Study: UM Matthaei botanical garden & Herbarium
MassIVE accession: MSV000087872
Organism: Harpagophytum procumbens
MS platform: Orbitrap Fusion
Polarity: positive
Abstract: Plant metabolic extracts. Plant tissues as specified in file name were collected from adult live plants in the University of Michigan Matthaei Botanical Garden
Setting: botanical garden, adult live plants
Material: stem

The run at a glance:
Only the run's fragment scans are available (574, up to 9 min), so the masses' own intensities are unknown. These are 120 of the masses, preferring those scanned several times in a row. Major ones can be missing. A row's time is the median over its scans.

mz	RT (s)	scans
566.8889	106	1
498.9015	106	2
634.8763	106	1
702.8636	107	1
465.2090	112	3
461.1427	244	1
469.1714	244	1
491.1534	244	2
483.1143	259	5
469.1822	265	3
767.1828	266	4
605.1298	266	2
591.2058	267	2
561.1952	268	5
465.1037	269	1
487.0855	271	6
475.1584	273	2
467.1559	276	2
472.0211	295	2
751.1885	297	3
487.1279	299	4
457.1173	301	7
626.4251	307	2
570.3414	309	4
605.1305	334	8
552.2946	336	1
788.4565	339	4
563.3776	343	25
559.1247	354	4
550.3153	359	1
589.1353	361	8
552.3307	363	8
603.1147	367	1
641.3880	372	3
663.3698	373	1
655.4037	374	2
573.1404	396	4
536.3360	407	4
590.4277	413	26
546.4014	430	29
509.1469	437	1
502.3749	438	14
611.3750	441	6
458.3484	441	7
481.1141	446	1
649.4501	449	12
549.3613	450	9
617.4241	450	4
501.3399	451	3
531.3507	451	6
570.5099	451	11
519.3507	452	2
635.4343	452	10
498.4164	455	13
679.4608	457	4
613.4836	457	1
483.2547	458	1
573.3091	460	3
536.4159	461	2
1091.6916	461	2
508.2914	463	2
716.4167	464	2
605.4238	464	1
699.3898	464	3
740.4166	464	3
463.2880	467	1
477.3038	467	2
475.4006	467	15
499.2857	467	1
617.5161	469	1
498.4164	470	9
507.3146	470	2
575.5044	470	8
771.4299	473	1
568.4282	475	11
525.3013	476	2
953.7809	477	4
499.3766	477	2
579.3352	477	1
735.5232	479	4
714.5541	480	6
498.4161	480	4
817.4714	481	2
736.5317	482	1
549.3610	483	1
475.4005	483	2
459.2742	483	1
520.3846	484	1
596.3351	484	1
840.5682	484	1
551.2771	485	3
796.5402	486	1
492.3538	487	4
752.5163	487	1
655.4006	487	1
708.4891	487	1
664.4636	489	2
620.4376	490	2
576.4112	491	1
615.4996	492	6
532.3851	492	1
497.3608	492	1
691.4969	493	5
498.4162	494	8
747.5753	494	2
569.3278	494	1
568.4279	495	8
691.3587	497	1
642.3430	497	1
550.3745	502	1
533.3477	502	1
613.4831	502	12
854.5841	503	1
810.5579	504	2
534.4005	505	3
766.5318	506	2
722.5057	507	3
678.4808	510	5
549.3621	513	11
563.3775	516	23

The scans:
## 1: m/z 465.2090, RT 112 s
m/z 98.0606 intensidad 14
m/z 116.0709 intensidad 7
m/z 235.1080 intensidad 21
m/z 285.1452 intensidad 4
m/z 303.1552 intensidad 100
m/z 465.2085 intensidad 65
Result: Tentatively COC1=C(NC(CCC(N)=O)COC2OC(CO)C(O)C(O)C2O)CC(O)(CO)CC1=O or a related isomer (C19H32N2O11, [M+H]+).
Assigned peaks: m/z 465.2085 C19H33N2O11+ precursor; m/z 303.1552 C13H23N2O6+ (C6H10O5 lost); m/z 285.1452 C13H21N2O5+ (C6H12O6 lost); m/z 235.1080 C12H15N2O3+; m/z 116.0709 C5H10NO2+; m/z 98.0606 C5H8NO+
Ranked candidates for C19H32N2O11 [M+H]+: 38% COC1=C(NC(CCC(N)=O)COC2OC(CO)C(O)C(O)C2O)CC(O)(CO)CC1=O; 18% COC1=C(NC(CCC(N)=O)COC2C(CO)OC(O)C(O)C2O)CC(O)(CO)CC1=O; 3% COC1=C(NC(CO)CCC(N)=O)CC(CO)(OC2C(CO)OC(O)C(O)C2O)CC1=O; 41% other

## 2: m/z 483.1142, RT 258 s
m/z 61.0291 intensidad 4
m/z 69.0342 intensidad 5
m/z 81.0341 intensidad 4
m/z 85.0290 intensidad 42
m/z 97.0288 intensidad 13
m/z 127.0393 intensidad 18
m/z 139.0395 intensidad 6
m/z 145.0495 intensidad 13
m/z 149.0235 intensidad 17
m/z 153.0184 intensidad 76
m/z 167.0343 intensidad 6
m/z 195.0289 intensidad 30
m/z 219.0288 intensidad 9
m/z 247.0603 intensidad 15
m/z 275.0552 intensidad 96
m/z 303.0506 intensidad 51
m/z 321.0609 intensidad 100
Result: Tentatively O=C1c2c(O)cc(OC3OC(CO)C(O)C(O)C3O)cc2OC(c2cc(O)c(O)c(O)c2)C1O or a related isomer (C21H22O13, [M+H]+). Class: Flavonoids.
Assigned peaks: m/z 321.0609 C15H13O8+ (C6H10O5 lost); m/z 303.0506 C15H11O7+ (C6H12O6 lost); m/z 275.0552 C14H11O6+; m/z 247.0603 C13H11O5+; m/z 219.0288 C11H7O5+; m/z 195.0289 C9H7O5+; m/z 167.0343 C8H7O4+; m/z 153.0184 C7H5O4+; m/z 149.0235 C8H5O3+; m/z 145.0495 C6H9O4+; m/z 139.0395 C7H7O3+; m/z 127.0393 C6H7O3+; m/z 97.0288 C5H5O2+; m/z 85.0290 C4H5O2+; m/z 81.0341 C5H5O+; m/z 69.0342 C4H5O+; m/z 61.0291 C2H5O2+

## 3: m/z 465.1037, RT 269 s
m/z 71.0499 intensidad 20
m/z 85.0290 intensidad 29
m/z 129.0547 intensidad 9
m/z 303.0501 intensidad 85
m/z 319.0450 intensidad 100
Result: C21H20O12, [M+H]+: Myricitrin or an isomer (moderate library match). c12c(O)cc(O)cc1oc(-c1cc(O)c(O)c(O)c1)c(OC1OC(C)C(O)C(O)C1O)c2=O.
Assigned peaks: m/z 319.0450 C15H11O8+ (C6H10O4 lost); m/z 303.0501 C15H11O7+ (C6H10O5 lost); m/z 129.0547 C6H9O3+; m/z 85.0290 C4H5O2+; m/z 71.0499 C4H7O+

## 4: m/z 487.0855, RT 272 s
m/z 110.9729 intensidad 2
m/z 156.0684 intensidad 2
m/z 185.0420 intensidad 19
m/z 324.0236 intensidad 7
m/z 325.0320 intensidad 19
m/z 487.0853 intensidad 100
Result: Comes out with scan 3, and together they fit one molecule, C21H20O12, as [M+H]+ there and [M+Na]+ here. From this scan alone: Tentatively Hyperoside, O=c1c(OC2OC(CO)C(O)C(O)C2O)c(-c2ccc(O)c(O)c2)oc2cc(O)cc(O)c12 or a related isomer (C21H20O12, [M+Na]+).
Assigned peaks: m/z 487.0853 C21H20NaO12+ precursor; m/z 325.0320 C15H10NaO7+ (C6H10O5 lost); m/z 324.0236 C15H9NaO7+•; m/z 185.0420 C6H10NaO5+

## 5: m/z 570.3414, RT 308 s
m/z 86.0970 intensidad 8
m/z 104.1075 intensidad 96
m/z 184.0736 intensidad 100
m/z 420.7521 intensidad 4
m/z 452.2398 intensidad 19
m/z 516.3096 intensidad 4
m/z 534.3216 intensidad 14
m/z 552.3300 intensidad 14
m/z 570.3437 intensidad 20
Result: Tentatively the lipid LPC 18:1;O3 (C26H52NO10P, [M+H]+).
Assigned peaks: m/z 570.3437 C26H53NO10P+ precursor; m/z 552.3300 C26H51NO9P+ (H2O lost); m/z 534.3216 C26H49NO8P+ (2 H2O lost); m/z 516.3096 C26H47NO7P+ (3 H2O lost); m/z 452.2398 C20H39NO8P+ (C6H14O2 lost); m/z 184.0736 C5H15NO4P+; m/z 104.1075 C5H14NO+; m/z 86.0970 C5H12N+

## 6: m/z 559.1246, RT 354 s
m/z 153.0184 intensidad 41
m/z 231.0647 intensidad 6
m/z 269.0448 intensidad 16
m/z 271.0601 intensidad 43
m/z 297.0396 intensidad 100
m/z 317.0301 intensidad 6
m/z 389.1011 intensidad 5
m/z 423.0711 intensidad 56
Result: Likely Garcinia biflavonoid 1, O=C1c2c(O)cc(O)c(C3C(=O)c4c(O)cc(O)cc4OC3c3ccc(O)cc3)c2OC(c2ccc(O)cc2)C1O or a close isomer (C30H22O11, [M+H]+).
Assigned peaks: m/z 423.0711 C22H15O9+ (C8H8O2 lost); m/z 389.1011 C23H17O6+ (C7H6O5 lost); m/z 317.0301 C15H9O8+; m/z 297.0396 C16H9O6+; m/z 271.0601 C15H11O5+; m/z 269.0448 C15H9O5+; m/z 231.0647 C13H11O4+; m/z 153.0184 C7H5O4+
Ranked candidates for C30H22O11 [M+H]+: 27% Garcinia biflavonoid 1, O=C1c2c(O)cc(O)c(C3C(=O)c4c(O)cc(O)cc4OC3c3ccc(O)cc3)c2OC(c2ccc(O)cc2)C1O; 16% O=C1CC(c2ccc(O)c(O)c2)Oc2c1c(O)cc(O)c2C1C(=O)c2c(O)cc(O)cc2OC1c1ccc(O)cc1; 4% O=C1c2c(O)cc(O)cc2OC(c2ccc(O)cc2)C1c1c(O)cc2c(c1O)C(=O)C(O)(Cc1ccc(O)cc1)O2; 3% O=C(C(O)=Cc1ccc(O)cc1)c1c(O)cc(O)c(C2C(=O)c3c(O)cc(O)cc3OC2c2ccc(O)cc2)c1O; 50% other

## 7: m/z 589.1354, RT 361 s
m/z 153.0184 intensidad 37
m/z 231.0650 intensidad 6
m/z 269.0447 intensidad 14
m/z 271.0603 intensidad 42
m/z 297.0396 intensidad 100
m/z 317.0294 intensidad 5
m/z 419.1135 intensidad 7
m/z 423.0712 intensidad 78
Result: Neutral formula C31H24O12 ([M+H]+); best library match Kolaflavanone, SMILES COc1ccc(C2Oc3c(c(O)cc(O)c3C3C(=O)c4c(O)cc(O)cc4OC3c3ccc(O)cc3)C(=O)C2O)cc1O.
Assigned peaks: m/z 423.0712 C22H15O9+ (C9H10O3 lost); m/z 419.1135 C24H19O7+ (C7H6O5 lost); m/z 317.0294 C15H9O8+; m/z 297.0396 C16H9O6+; m/z 271.0603 C15H11O5+ (*C1C(=O)c2c(O)cc(O)cc2OC1c1ccc(O)cc1); m/z 269.0447 C15H9O5+; m/z 231.0650 C13H11O4+; m/z 153.0184 C7H5O4+

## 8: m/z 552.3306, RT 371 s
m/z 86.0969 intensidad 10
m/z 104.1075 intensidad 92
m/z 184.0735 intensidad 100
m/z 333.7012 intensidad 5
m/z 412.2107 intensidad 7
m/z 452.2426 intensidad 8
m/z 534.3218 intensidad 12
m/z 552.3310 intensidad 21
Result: Tentatively the lipid LPC 18:2;O2 (C26H50NO9P, [M+H]+).
Assigned peaks: m/z 552.3310 C26H51NO9P+ precursor; m/z 534.3218 C26H49NO8P+ (H2O lost); m/z 452.2426 C20H39NO8P+ (C6H12O lost); m/z 412.2107 C17H35NO8P+ (C9H16O lost); m/z 184.0735 C5H15NO4P+; m/z 104.1075 C5H14NO+; m/z 86.0969 C5H12N+

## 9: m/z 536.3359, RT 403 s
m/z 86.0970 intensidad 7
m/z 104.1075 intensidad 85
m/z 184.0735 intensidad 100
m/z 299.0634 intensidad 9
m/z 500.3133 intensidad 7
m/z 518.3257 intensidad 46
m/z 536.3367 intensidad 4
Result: Tentatively the lipid LPC 18:2;O (C26H50NO8P, [M+H]+).
Assigned peaks: m/z 536.3367 C26H51NO8P+ precursor; m/z 518.3257 C26H49NO7P+ (H2O lost); m/z 500.3133 C26H47NO6P+ (2 H2O lost); m/z 184.0735 C5H15NO4P+; m/z 104.1075 C5H14NO+; m/z 86.0970 C5H12N+

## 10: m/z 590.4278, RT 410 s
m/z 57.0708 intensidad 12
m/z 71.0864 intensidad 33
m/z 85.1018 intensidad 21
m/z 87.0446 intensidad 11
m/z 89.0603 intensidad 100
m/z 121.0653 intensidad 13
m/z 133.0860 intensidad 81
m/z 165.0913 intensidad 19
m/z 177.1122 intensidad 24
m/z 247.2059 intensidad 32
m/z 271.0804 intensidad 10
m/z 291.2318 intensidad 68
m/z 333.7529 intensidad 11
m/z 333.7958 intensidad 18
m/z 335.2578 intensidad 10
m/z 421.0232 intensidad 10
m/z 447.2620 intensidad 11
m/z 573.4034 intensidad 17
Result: Tentatively CCCCCCCCCc1ccc(OCCOCCOCCOCCOCCOCCOCCOCCO)cc1 or a related isomer (C31H56O9, [M+NH4]+). Class: Phenol ethers.
Assigned peaks: m/z 291.2318 C19H31O2+; m/z 271.0804 C12H15O7+; m/z 247.2059 C17H27O+; m/z 165.0913 C10H13O2+; m/z 121.0653 C8H9O+; m/z 87.0446 C4H7O2+; m/z 85.1018 C6H13+; m/z 71.0864 C5H11+; m/z 57.0708 C4H9+
Ranked candidates for C31H56O9 [M+NH4]+: 42% CCCCCCCCCc1ccc(OCCOCCOCCOCCOCCOCCOCCOCCO)cc1; 7% CCCCCCC(C)(C)c1ccc(OCCOCCOCCOCCOCCOCCOCCOCCO)cc1; 3% CCC(C)CCC(CC)c1ccc(OCCOCCOCCOCCOCCOCCOCCOCCO)cc1; 48% other

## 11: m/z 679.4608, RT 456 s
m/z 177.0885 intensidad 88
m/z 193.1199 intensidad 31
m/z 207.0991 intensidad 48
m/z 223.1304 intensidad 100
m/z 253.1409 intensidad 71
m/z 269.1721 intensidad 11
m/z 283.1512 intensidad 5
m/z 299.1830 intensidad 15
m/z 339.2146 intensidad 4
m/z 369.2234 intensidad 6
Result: Likely PPG (11), CC(O)COC(C)COC(C)COC(C)COC(C)COC(C)COC(C)COC(C)COC(C)COC(C)COC(C)CO (C33H68O12, [M+Na]+). This ion alone may not settle the call.
Assigned peaks: m/z 299.1830 C14H28NaO5+; m/z 269.1721 C13H26NaO4+

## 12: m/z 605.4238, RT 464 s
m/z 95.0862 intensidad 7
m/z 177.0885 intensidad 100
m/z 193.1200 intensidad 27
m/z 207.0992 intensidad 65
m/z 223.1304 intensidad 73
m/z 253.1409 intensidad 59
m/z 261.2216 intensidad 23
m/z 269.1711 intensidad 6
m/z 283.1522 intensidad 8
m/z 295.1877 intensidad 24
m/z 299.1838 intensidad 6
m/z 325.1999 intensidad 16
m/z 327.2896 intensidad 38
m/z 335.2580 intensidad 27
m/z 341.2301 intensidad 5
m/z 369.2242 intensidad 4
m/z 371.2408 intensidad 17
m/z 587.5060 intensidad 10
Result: Tentatively Polidocanol, CCCCCCCCCCCCOCCOCCOCCOCCOCCOCCOCCOCCOCCO or a related isomer (C30H62O10, [M+Na]+). This ion alone may not settle the call.
Assigned peaks: m/z 371.2408 C18H36NaO6+; m/z 341.2301 C17H34NaO5+; m/z 327.2896 C20H39O3+; m/z 299.1838 C14H28NaO5+; m/z 261.2216 C18H29O+; m/z 95.0862 C7H11+

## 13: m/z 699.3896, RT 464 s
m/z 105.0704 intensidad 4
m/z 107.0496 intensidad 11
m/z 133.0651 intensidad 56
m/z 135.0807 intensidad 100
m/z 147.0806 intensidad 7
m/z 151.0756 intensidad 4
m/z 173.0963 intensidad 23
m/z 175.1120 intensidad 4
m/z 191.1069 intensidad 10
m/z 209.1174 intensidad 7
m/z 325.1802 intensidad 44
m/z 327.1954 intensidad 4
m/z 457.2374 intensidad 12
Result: Tentatively CCCCOCC(O)COc1ccc(C(C)(C)c2ccc(OCC(O)COc3ccc(C(C)(C)c4ccc(OCC5CO5)cc4)cc3)cc2)cc1 or a related isomer (C43H54O8, [M+H]+). Class: Benzene and substituted derivatives.
Assigned peaks: m/z 457.2374 C30H33O4+; m/z 327.1954 C21H27O3+; m/z 325.1802 C21H25O3+; m/z 209.1174 C12H17O3+; m/z 191.1069 C12H15O2+; m/z 175.1120 C12H15O+; m/z 173.0963 C12H13O+; m/z 151.0756 C9H11O2+; m/z 147.0806 C10H11O+; m/z 135.0807 C9H11O+; m/z 133.0651 C9H9O+; m/z 107.0496 C7H7O+; m/z 105.0704 C8H9+
Ranked candidates for C43H54O8 [M+H]+: 40% CCCCOCC(O)COc1ccc(C(C)(C)c2ccc(OCC(O)COc3ccc(C(C)(C)c4ccc(OCC5CO5)cc4)cc3)cc2)cc1; 12% CC(C)COCC(O)COc1ccc(C(C)(C)c2ccc(OCC(O)COc3ccc(C(C)(C)c4ccc(OCC5CO5)cc4)cc3)cc2)cc1; 48% other

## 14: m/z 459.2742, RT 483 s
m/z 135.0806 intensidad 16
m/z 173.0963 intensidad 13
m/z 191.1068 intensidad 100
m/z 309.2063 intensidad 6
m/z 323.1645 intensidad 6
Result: Likely CCCCOCCOCC(O)COc1ccc(C(C)(C)c2ccc(OCC3CO3)cc2)cc1 (C27H38O6, [M+H]+).
Assigned peaks: m/z 309.2063 C18H29O4+ (*C(C)(C)c1ccc(OCC(O)COCCOCCCC)cc1); m/z 191.1068 C12H15O2+ (*C(C)(C)c1ccc(OCC2CO2)cc1); m/z 173.0963 C12H13O+; m/z 135.0806 C9H11O+
Ranked candidates for C27H38O6 [M+H]+: 70% CCCCOCCOCC(O)COc1ccc(C(C)(C)c2ccc(OCC3CO3)cc2)cc1; 30% other

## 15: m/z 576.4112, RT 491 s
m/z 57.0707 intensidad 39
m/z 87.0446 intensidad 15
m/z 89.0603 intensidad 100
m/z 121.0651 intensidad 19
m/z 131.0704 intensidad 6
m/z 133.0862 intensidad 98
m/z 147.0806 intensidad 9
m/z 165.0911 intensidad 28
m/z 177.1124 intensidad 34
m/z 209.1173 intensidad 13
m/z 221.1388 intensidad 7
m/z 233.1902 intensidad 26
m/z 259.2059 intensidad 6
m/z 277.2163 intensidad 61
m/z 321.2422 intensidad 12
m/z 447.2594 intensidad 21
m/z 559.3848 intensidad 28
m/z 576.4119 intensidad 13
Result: Tentatively Anapoe-X-114, CC(C)(C)CC(C)(C)c1ccc(OCCOCCOCCOCCOCCOCCOCCOCCO)cc1 (C30H54O9, [M+NH4]+).
Assigned peaks: m/z 576.4119 C30H58NO9+ precursor; m/z 559.3848 C30H55O9+ (NH3 lost); m/z 447.2594 C22H39O9+ (C8H19N lost); m/z 277.2163 C18H29O2+; m/z 259.2059 C18H27O+; m/z 233.1902 C16H25O+; m/z 221.1388 C10H21O5+; m/z 209.1173 C12H17O3+; m/z 177.1124 C8H17O4+; m/z 165.0911 C10H13O2+; m/z 147.0806 C10H11O+; m/z 133.0862 C6H13O3+; m/z 131.0704 C6H11O3+; m/z 121.0651 C8H9O+; m/z 89.0603 C4H9O2+; m/z 87.0446 C4H7O2+; m/z 57.0707 C4H9+
Ranked candidates for C30H54O9 [M+NH4]+: 54% Anapoe-X-114, CC(C)(C)CC(C)(C)c1ccc(OCCOCCOCCOCCOCCOCCOCCOCCO)cc1; 11% CCCCCCCCc1ccc(OCCOCCOCCOCCOCCOCCOCCOCCO)cc1; 35% other

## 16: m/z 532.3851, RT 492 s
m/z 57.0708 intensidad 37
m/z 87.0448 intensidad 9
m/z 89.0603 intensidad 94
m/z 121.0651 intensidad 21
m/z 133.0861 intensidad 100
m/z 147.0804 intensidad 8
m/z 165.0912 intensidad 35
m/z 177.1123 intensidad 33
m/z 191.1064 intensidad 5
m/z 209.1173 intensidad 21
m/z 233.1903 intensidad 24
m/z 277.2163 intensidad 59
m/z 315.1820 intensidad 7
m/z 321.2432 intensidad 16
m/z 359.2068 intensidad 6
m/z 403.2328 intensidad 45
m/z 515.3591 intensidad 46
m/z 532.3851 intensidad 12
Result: Likely CC(C)(C)CC(C)(C)c1ccc(OCCOCCOCCOCCOCCOCCOCCO)cc1 (C28H50O8, [M+NH4]+). Class: Benzene and substituted derivatives.
Assigned peaks: m/z 532.3851 C28H54NO8+ precursor; m/z 515.3591 C28H51O8+ (NH3 lost); m/z 403.2328 C20H35O8+ (*c1ccc(OCCOCCOCCOCCOCCOCCOCCO)cc1); m/z 359.2068 C18H31O7+ (C10H23NO lost); m/z 315.1820 C16H27O6+; m/z 277.2163 C18H29O2+ (*CCOCCOc1ccc(C(C)(C)CC(C)(C)C)cc1); m/z 233.1903 C16H25O+ (*CCOc1ccc(C(C)(C)CC(C)(C)C)cc1); m/z 209.1173 C12H17O3+; m/z 191.1064 C12H15O2+; m/z 165.0912 C10H13O2+; m/z 147.0804 C10H11O+; m/z 121.0651 C8H9O+; m/z 87.0448 C4H7O2+; m/z 57.0708 C4H9+ (*C(C)(C)C)
Ranked candidates for C28H50O8 [M+NH4]+: 79% CC(C)(C)CC(C)(C)c1ccc(OCCOCCOCCOCCOCCOCCOCCO)cc1; 21% other

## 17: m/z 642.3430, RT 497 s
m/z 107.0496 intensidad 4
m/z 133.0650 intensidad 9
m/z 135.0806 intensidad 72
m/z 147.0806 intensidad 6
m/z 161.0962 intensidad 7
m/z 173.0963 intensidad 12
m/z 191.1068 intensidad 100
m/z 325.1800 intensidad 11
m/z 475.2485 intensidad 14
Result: Likely CC(C)(c1ccc(OCC(O)COc2ccc(C(C)(C)c3ccc(OCC4CO4)cc3)cc2)cc1)c1ccc(OCC2CO2)cc1 (C39H44O7, [M+NH4]+).
Assigned peaks: m/z 475.2485 C30H35O5+ (C9H13NO2 lost); m/z 325.1800 C21H25O3+; m/z 191.1068 C12H15O2+ (*C(C)(C)c1ccc(OCC2CO2)cc1); m/z 173.0963 C12H13O+; m/z 161.0962 C11H13O+; m/z 147.0806 C10H11O+; m/z 135.0806 C9H11O+; m/z 133.0650 C9H9O+; m/z 107.0496 C7H7O+
Ranked candidates for C39H44O7 [M+NH4]+: 70% CC(C)(c1ccc(OCC(O)COc2ccc(C(C)(C)c3ccc(OCC4CO4)cc3)cc2)cc1)c1ccc(OCC2CO2)cc1; 30% other

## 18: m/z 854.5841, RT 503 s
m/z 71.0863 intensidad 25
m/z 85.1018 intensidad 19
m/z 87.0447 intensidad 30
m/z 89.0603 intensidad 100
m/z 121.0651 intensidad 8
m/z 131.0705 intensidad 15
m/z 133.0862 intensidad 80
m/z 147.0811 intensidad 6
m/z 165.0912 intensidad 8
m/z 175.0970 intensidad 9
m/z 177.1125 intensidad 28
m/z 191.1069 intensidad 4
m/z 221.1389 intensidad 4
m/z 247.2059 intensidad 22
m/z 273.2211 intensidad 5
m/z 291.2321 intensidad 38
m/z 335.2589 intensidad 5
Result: Tentatively CCCCCCCCCc1ccc(OCCOCCOCCOCCOCCOCCOCCOCCOCCOCCOCCOCCOCCOCCO)cc1 or a related isomer (C43H80O15, [M+NH4]+).
Assigned peaks: m/z 335.2589 C21H35O3+; m/z 291.2321 C19H31O2+; m/z 273.2211 C19H29O+; m/z 247.2059 C17H27O+; m/z 221.1389 C10H21O5+; m/z 191.1069 C12H15O2+; m/z 177.1125 C8H17O4+; m/z 175.0970 C8H15O4+; m/z 165.0912 C10H13O2+; m/z 147.0811 C10H11O+; m/z 133.0862 C6H13O3+; m/z 131.0705 C6H11O3+; m/z 121.0651 C8H9O+; m/z 89.0603 C4H9O2+; m/z 87.0447 C4H7O2+; m/z 85.1018 C6H13+; m/z 71.0863 C5H11+
Ranked candidates for C43H80O15 [M+NH4]+: 33% CCCCCCCCCc1ccc(OCCOCCOCCOCCOCCOCCOCCOCCOCCOCCOCCOCCOCCOCCO)cc1; 6% CCC(C)CCC(CC)c1ccc(OCCOCCOCCOCCOCCOCCOCCOCCOCCOCCOCCOCCOCCOCCO)cc1; 4% CCCCCCC(C)(C)c1ccc(OCCOCCOCCOCCOCCOCCOCCOCCOCCOCCOCCOCCOCCOCCO)cc1; 57% other

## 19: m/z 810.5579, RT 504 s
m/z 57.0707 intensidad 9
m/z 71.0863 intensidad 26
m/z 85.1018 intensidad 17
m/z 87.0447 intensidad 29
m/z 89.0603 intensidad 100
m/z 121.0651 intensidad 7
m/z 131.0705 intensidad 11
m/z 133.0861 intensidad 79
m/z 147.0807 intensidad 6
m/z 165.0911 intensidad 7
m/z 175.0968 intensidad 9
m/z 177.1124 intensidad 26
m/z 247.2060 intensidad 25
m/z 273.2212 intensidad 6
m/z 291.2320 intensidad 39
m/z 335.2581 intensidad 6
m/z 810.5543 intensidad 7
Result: Tentatively CCCCCCCCCc1ccc(OCCOCCOCCOCCOCCOCCOCCOCCOCCOCCOCCOCCOCCO)cc1 or a related isomer (C41H76O14, [M+NH4]+).
Assigned peaks: m/z 810.5543 C41H80NO14+ precursor; m/z 335.2581 C21H35O3+; m/z 291.2320 C19H31O2+; m/z 273.2212 C19H29O+; m/z 247.2060 C17H27O+; m/z 177.1124 C8H17O4+; m/z 175.0968 C8H15O4+; m/z 165.0911 C10H13O2+; m/z 147.0807 C10H11O+; m/z 133.0861 C6H13O3+; m/z 131.0705 C6H11O3+; m/z 121.0651 C8H9O+; m/z 89.0603 C4H9O2+; m/z 87.0447 C4H7O2+; m/z 85.1018 C6H13+; m/z 71.0863 C5H11+; m/z 57.0707 C4H9+
Ranked candidates for C41H76O14 [M+NH4]+: 23% CCCCCCCCCc1ccc(OCCOCCOCCOCCOCCOCCOCCOCCOCCOCCOCCOCCOCCO)cc1; 5% CCCCCCC(C)(C)c1ccc(OCCOCCOCCOCCOCCOCCOCCOCCOCCOCCOCCOCCOCCO)cc1; 5% CCC(C)CCC(CC)c1ccc(OCCOCCOCCOCCOCCOCCOCCOCCOCCOCCOCCOCCOCCO)cc1; 3% CCCCCC(C)(CC)c1ccc(OCCOCCOCCOCCOCCOCCOCCOCCOCCOCCOCCOCCOCCO)cc1; 64% other

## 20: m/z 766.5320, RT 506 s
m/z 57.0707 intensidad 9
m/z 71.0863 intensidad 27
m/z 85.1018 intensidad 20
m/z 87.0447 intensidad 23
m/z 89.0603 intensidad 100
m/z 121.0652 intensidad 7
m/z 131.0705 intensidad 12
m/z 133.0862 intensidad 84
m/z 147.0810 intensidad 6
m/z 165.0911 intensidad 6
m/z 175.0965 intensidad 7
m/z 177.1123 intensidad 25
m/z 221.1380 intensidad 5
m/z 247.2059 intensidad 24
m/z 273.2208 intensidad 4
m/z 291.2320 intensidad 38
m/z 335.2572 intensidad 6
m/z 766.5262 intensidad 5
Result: Tentatively CCCCCCCCCc1ccc(OCCOCCOCCOCCOCCOCCOCCOCCOCCOCCOCCOCCO)cc1 or a related isomer (C39H72O13, [M+NH4]+).
Assigned peaks: m/z 766.5262 C39H76NO13+ precursor; m/z 335.2572 C21H35O3+; m/z 291.2320 C19H31O2+; m/z 273.2208 C19H29O+; m/z 247.2059 C17H27O+; m/z 221.1380 C10H21O5+; m/z 177.1123 C8H17O4+; m/z 175.0965 C8H15O4+; m/z 165.0911 C10H13O2+; m/z 147.0810 C10H11O+; m/z 133.0862 C6H13O3+; m/z 131.0705 C6H11O3+; m/z 121.0652 C8H9O+; m/z 89.0603 C4H9O2+; m/z 87.0447 C4H7O2+; m/z 85.1018 C6H13+; m/z 71.0863 C5H11+; m/z 57.0707 C4H9+
Ranked candidates for C39H72O13 [M+NH4]+: 33% CCCCCCCCCc1ccc(OCCOCCOCCOCCOCCOCCOCCOCCOCCOCCOCCOCCO)cc1; 4% CCCCCCC(C)(C)c1ccc(OCCOCCOCCOCCOCCOCCOCCOCCOCCOCCOCCOCCO)cc1; 63% other

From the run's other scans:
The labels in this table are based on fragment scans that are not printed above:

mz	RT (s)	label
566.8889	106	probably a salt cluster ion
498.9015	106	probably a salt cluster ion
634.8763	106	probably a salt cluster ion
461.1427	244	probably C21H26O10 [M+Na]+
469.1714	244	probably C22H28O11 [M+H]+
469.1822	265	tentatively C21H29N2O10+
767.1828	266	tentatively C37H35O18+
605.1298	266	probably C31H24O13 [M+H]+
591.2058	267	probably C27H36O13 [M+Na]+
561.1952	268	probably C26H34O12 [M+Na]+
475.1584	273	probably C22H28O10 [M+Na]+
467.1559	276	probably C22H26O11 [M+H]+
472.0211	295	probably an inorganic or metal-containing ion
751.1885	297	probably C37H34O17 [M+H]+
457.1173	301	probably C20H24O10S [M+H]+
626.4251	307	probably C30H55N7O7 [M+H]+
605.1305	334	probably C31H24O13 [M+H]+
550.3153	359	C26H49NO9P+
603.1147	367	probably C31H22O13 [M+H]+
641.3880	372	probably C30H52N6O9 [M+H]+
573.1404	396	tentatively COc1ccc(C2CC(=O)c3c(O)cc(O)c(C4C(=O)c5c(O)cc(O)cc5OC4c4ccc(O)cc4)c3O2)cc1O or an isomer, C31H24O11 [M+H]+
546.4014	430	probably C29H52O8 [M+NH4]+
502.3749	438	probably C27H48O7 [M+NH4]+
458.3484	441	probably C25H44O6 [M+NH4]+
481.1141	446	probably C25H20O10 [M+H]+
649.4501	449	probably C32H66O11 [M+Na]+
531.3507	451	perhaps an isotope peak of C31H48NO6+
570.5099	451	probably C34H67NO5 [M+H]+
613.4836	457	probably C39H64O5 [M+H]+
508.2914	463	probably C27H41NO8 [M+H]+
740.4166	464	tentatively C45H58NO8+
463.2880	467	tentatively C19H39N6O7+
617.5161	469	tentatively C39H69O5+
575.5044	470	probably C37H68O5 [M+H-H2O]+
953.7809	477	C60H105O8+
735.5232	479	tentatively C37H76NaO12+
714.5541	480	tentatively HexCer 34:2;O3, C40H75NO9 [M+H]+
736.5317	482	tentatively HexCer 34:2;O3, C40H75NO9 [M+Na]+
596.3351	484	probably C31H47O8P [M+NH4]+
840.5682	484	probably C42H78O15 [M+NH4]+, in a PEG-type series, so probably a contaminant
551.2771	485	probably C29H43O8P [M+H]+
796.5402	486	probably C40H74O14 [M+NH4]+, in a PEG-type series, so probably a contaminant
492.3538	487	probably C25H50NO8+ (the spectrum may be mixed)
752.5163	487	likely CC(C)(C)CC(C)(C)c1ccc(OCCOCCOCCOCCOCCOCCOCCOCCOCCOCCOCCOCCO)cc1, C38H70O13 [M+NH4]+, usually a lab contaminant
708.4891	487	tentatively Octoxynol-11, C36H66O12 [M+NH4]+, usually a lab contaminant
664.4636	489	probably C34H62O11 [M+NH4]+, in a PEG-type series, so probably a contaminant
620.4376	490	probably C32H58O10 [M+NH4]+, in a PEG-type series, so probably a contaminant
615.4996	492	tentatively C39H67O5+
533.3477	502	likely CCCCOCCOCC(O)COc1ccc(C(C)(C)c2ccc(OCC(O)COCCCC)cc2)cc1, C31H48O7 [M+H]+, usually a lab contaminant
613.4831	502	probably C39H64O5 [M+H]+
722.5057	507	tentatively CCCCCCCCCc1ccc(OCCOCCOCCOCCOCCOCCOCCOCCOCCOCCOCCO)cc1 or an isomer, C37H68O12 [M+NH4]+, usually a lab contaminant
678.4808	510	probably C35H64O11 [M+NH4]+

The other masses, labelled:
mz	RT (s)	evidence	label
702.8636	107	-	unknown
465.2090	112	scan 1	tentatively COC1=C(NC(CCC(N)=O)COC2OC(CO)C(O)C(O)C2O)CC(O)(CO)CC1=O or an isomer, C19H32N2O11 [M+H]+
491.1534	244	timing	probably [M+Na]+ of the molecule that gives 469.1714 (C22H28O11)
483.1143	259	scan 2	tentatively O=C1c2c(O)cc(OC3OC(CO)C(O)C(O)C3O)cc2OC(c2cc(O)c(O)c(O)c2)C1O or an isomer, C21H22O13 [M+H]+
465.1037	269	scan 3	tentatively Myricitrin or an isomer, C21H20O12 [M+H]+
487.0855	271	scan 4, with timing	tentatively Hyperoside or an isomer, C21H20O12 [M+Na]+, though it may just be [M+Na]+ of the molecule that gives 465.1037 (tentatively Myricitrin or an isomer)
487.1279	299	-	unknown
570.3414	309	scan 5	tentatively LPC 18:1;O3, C26H52NO10P [M+H]+
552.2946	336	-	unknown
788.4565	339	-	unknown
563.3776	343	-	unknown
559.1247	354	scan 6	likely Garcinia biflavonoid 1 or an isomer, C30H22O11 [M+H]+
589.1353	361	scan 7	putatively Kolaflavanone, C31H24O12 [M+H]+
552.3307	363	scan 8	tentatively LPC 18:2;O2, C26H50NO9P [M+H]+
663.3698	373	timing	probably [M+Na]+ of the molecule that gives 641.3880 (C30H52N6O9)
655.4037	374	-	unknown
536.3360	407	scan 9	tentatively LPC 18:2;O, C26H50NO8P [M+H]+
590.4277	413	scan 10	tentatively CCCCCCCCCc1ccc(OCCOCCOCCOCCOCCOCCOCCOCCO)cc1 or an isomer, C31H56O9 [M+NH4]+, usually a lab contaminant
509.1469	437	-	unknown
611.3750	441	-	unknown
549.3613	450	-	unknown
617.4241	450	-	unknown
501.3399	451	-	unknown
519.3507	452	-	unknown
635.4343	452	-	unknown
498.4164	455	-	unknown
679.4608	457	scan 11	likely PPG (11), C33H68O12 [M+Na]+, usually a lab contaminant
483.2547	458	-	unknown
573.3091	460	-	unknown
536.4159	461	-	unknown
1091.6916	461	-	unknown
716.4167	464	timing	probably [M+NH4]+ of the molecule that gives 699.3898 (C43H54O8)
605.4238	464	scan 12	tentatively Polidocanol or an isomer, C30H62O10 [M+Na]+, usually a lab contaminant
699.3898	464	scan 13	tentatively CCCCOCC(O)COc1ccc(C(C)(C)c2ccc(OCC(O)COc3ccc(C(C)(C)c4ccc(OCC5CO5)cc4)cc3)cc2)cc1 or an isomer, C43H54O8 [M+H]+
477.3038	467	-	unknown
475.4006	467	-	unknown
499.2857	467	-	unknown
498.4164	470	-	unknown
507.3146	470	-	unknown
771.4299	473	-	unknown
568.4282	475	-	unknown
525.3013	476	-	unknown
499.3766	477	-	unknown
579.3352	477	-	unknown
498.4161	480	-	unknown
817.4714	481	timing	probably [M+K]+ of the molecule that gives 796.5402 (C40H74O14), in a PEG-type series, so probably a contaminant
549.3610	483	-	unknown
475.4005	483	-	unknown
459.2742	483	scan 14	likely CCCCOCCOCC(O)COc1ccc(C(C)(C)c2ccc(OCC3CO3)cc2)cc1, C27H38O6 [M+H]+, usually a lab contaminant
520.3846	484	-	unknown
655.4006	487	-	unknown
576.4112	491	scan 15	tentatively Anapoe-X-114, C30H54O9 [M+NH4]+, usually a lab contaminant
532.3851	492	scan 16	likely CC(C)(C)CC(C)(C)c1ccc(OCCOCCOCCOCCOCCOCCOCCO)cc1, C28H50O8 [M+NH4]+, usually a lab contaminant
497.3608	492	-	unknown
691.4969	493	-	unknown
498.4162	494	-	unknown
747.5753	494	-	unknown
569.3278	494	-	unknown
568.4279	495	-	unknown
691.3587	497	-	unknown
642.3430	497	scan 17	likely CC(C)(c1ccc(OCC(O)COc2ccc(C(C)(C)c3ccc(OCC4CO4)cc3)cc2)cc1)c1ccc(OCC2CO2)cc1, C39H44O7 [M+NH4]+, usually a lab contaminant
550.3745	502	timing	probably [M+NH4]+ of the molecule that gives 533.3477 (C31H48O7), usually a lab contaminant
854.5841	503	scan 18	tentatively CCCCCCCCCc1ccc(OCCOCCOCCOCCOCCOCCOCCOCCOCCOCCOCCOCCOCCOCCO)cc1 or an isomer, C43H80O15 [M+NH4]+, usually a lab contaminant
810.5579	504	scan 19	tentatively CCCCCCCCCc1ccc(OCCOCCOCCOCCOCCOCCOCCOCCOCCOCCOCCOCCOCCO)cc1 or an isomer, C41H76O14 [M+NH4]+, usually a lab contaminant
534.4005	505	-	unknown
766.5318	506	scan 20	tentatively CCCCCCCCCc1ccc(OCCOCCOCCOCCOCCOCCOCCOCCOCCOCCOCCOCCO)cc1 or an isomer, C39H72O13 [M+NH4]+, usually a lab contaminant
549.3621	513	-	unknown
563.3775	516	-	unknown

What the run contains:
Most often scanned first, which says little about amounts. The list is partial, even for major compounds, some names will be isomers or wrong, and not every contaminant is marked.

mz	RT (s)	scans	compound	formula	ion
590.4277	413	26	tentatively CCCCCCCCCc1ccc(OCCOCCOCCOCCOCCOCCOCCOCCO)cc1 or an isomer, usually a lab contaminant	C31H56O9	[M+NH4]+
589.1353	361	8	putatively Kolaflavanone	C31H24O12	[M+H]+
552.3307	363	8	tentatively LPC 18:2;O2	C26H50NO9P	[M+H]+
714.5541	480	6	tentatively HexCer 34:2;O3	C40H75NO9	[M+H]+
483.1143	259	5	tentatively O=C1c2c(O)cc(OC3OC(CO)C(O)C(O)C3O)cc2OC(c2cc(O)c(O)c(O)c2)C1O or an isomer	C21H22O13	[M+H]+
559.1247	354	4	likely Garcinia biflavonoid 1 or an isomer	C30H22O11	[M+H]+
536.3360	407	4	tentatively LPC 18:2;O	C26H50NO8P	[M+H]+
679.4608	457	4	likely PPG (11), usually a lab contaminant	C33H68O12	[M+Na]+
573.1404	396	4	tentatively COc1ccc(C2CC(=O)c3c(O)cc(O)c(C4C(=O)c5c(O)cc(O)cc5OC4c4ccc(O)cc4)c3O2)cc1O or an isomer	C31H24O11	[M+H]+
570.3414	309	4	tentatively LPC 18:1;O3	C26H52NO10P	[M+H]+
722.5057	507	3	tentatively CCCCCCCCCc1ccc(OCCOCCOCCOCCOCCOCCOCCOCCOCCOCCOCCO)cc1 or an isomer, usually a lab contaminant	C37H68O12	[M+NH4]+
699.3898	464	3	tentatively CCCCOCC(O)COc1ccc(C(C)(C)c2ccc(OCC(O)COc3ccc(C(C)(C)c4ccc(OCC5CO5)cc4)cc3)cc2)cc1 or an isomer	C43H54O8	[M+H]+
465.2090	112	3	tentatively COC1=C(NC(CCC(N)=O)COC2OC(CO)C(O)C(O)C2O)CC(O)(CO)CC1=O or an isomer	C19H32N2O11	[M+H]+
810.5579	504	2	tentatively CCCCCCCCCc1ccc(OCCOCCOCCOCCOCCOCCOCCOCCOCCOCCOCCOCCOCCO)cc1 or an isomer, usually a lab contaminant	C41H76O14	[M+NH4]+
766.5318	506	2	tentatively CCCCCCCCCc1ccc(OCCOCCOCCOCCOCCOCCOCCOCCOCCOCCOCCOCCO)cc1 or an isomer, usually a lab contaminant	C39H72O13	[M+NH4]+
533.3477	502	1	likely CCCCOCCOCC(O)COc1ccc(C(C)(C)c2ccc(OCC(O)COCCCC)cc2)cc1, usually a lab contaminant	C31H48O7	[M+H]+
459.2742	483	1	likely CCCCOCCOCC(O)COc1ccc(C(C)(C)c2ccc(OCC3CO3)cc2)cc1, usually a lab contaminant	C27H38O6	[M+H]+
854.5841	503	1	tentatively CCCCCCCCCc1ccc(OCCOCCOCCOCCOCCOCCOCCOCCOCCOCCOCCOCCOCCOCCO)cc1 or an isomer, usually a lab contaminant	C43H80O15	[M+NH4]+
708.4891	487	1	tentatively Octoxynol-11, usually a lab contaminant	C36H66O12	[M+NH4]+
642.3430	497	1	likely CC(C)(c1ccc(OCC(O)COc2ccc(C(C)(C)c3ccc(OCC4CO4)cc3)cc2)cc1)c1ccc(OCC2CO2)cc1, usually a lab contaminant	C39H44O7	[M+NH4]+
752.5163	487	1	likely CC(C)(C)CC(C)(C)c1ccc(OCCOCCOCCOCCOCCOCCOCCOCCOCCOCCOCCOCCO)cc1, usually a lab contaminant	C38H70O13	[M+NH4]+
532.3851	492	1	likely CC(C)(C)CC(C)(C)c1ccc(OCCOCCOCCOCCOCCOCCOCCO)cc1, usually a lab contaminant	C28H50O8	[M+NH4]+
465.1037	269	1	tentatively Myricitrin or an isomer	C21H20O12	[M+H]+
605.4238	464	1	tentatively Polidocanol or an isomer, usually a lab contaminant	C30H62O10	[M+Na]+
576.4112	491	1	tentatively Anapoe-X-114, usually a lab contaminant	C30H54O9	[M+NH4]+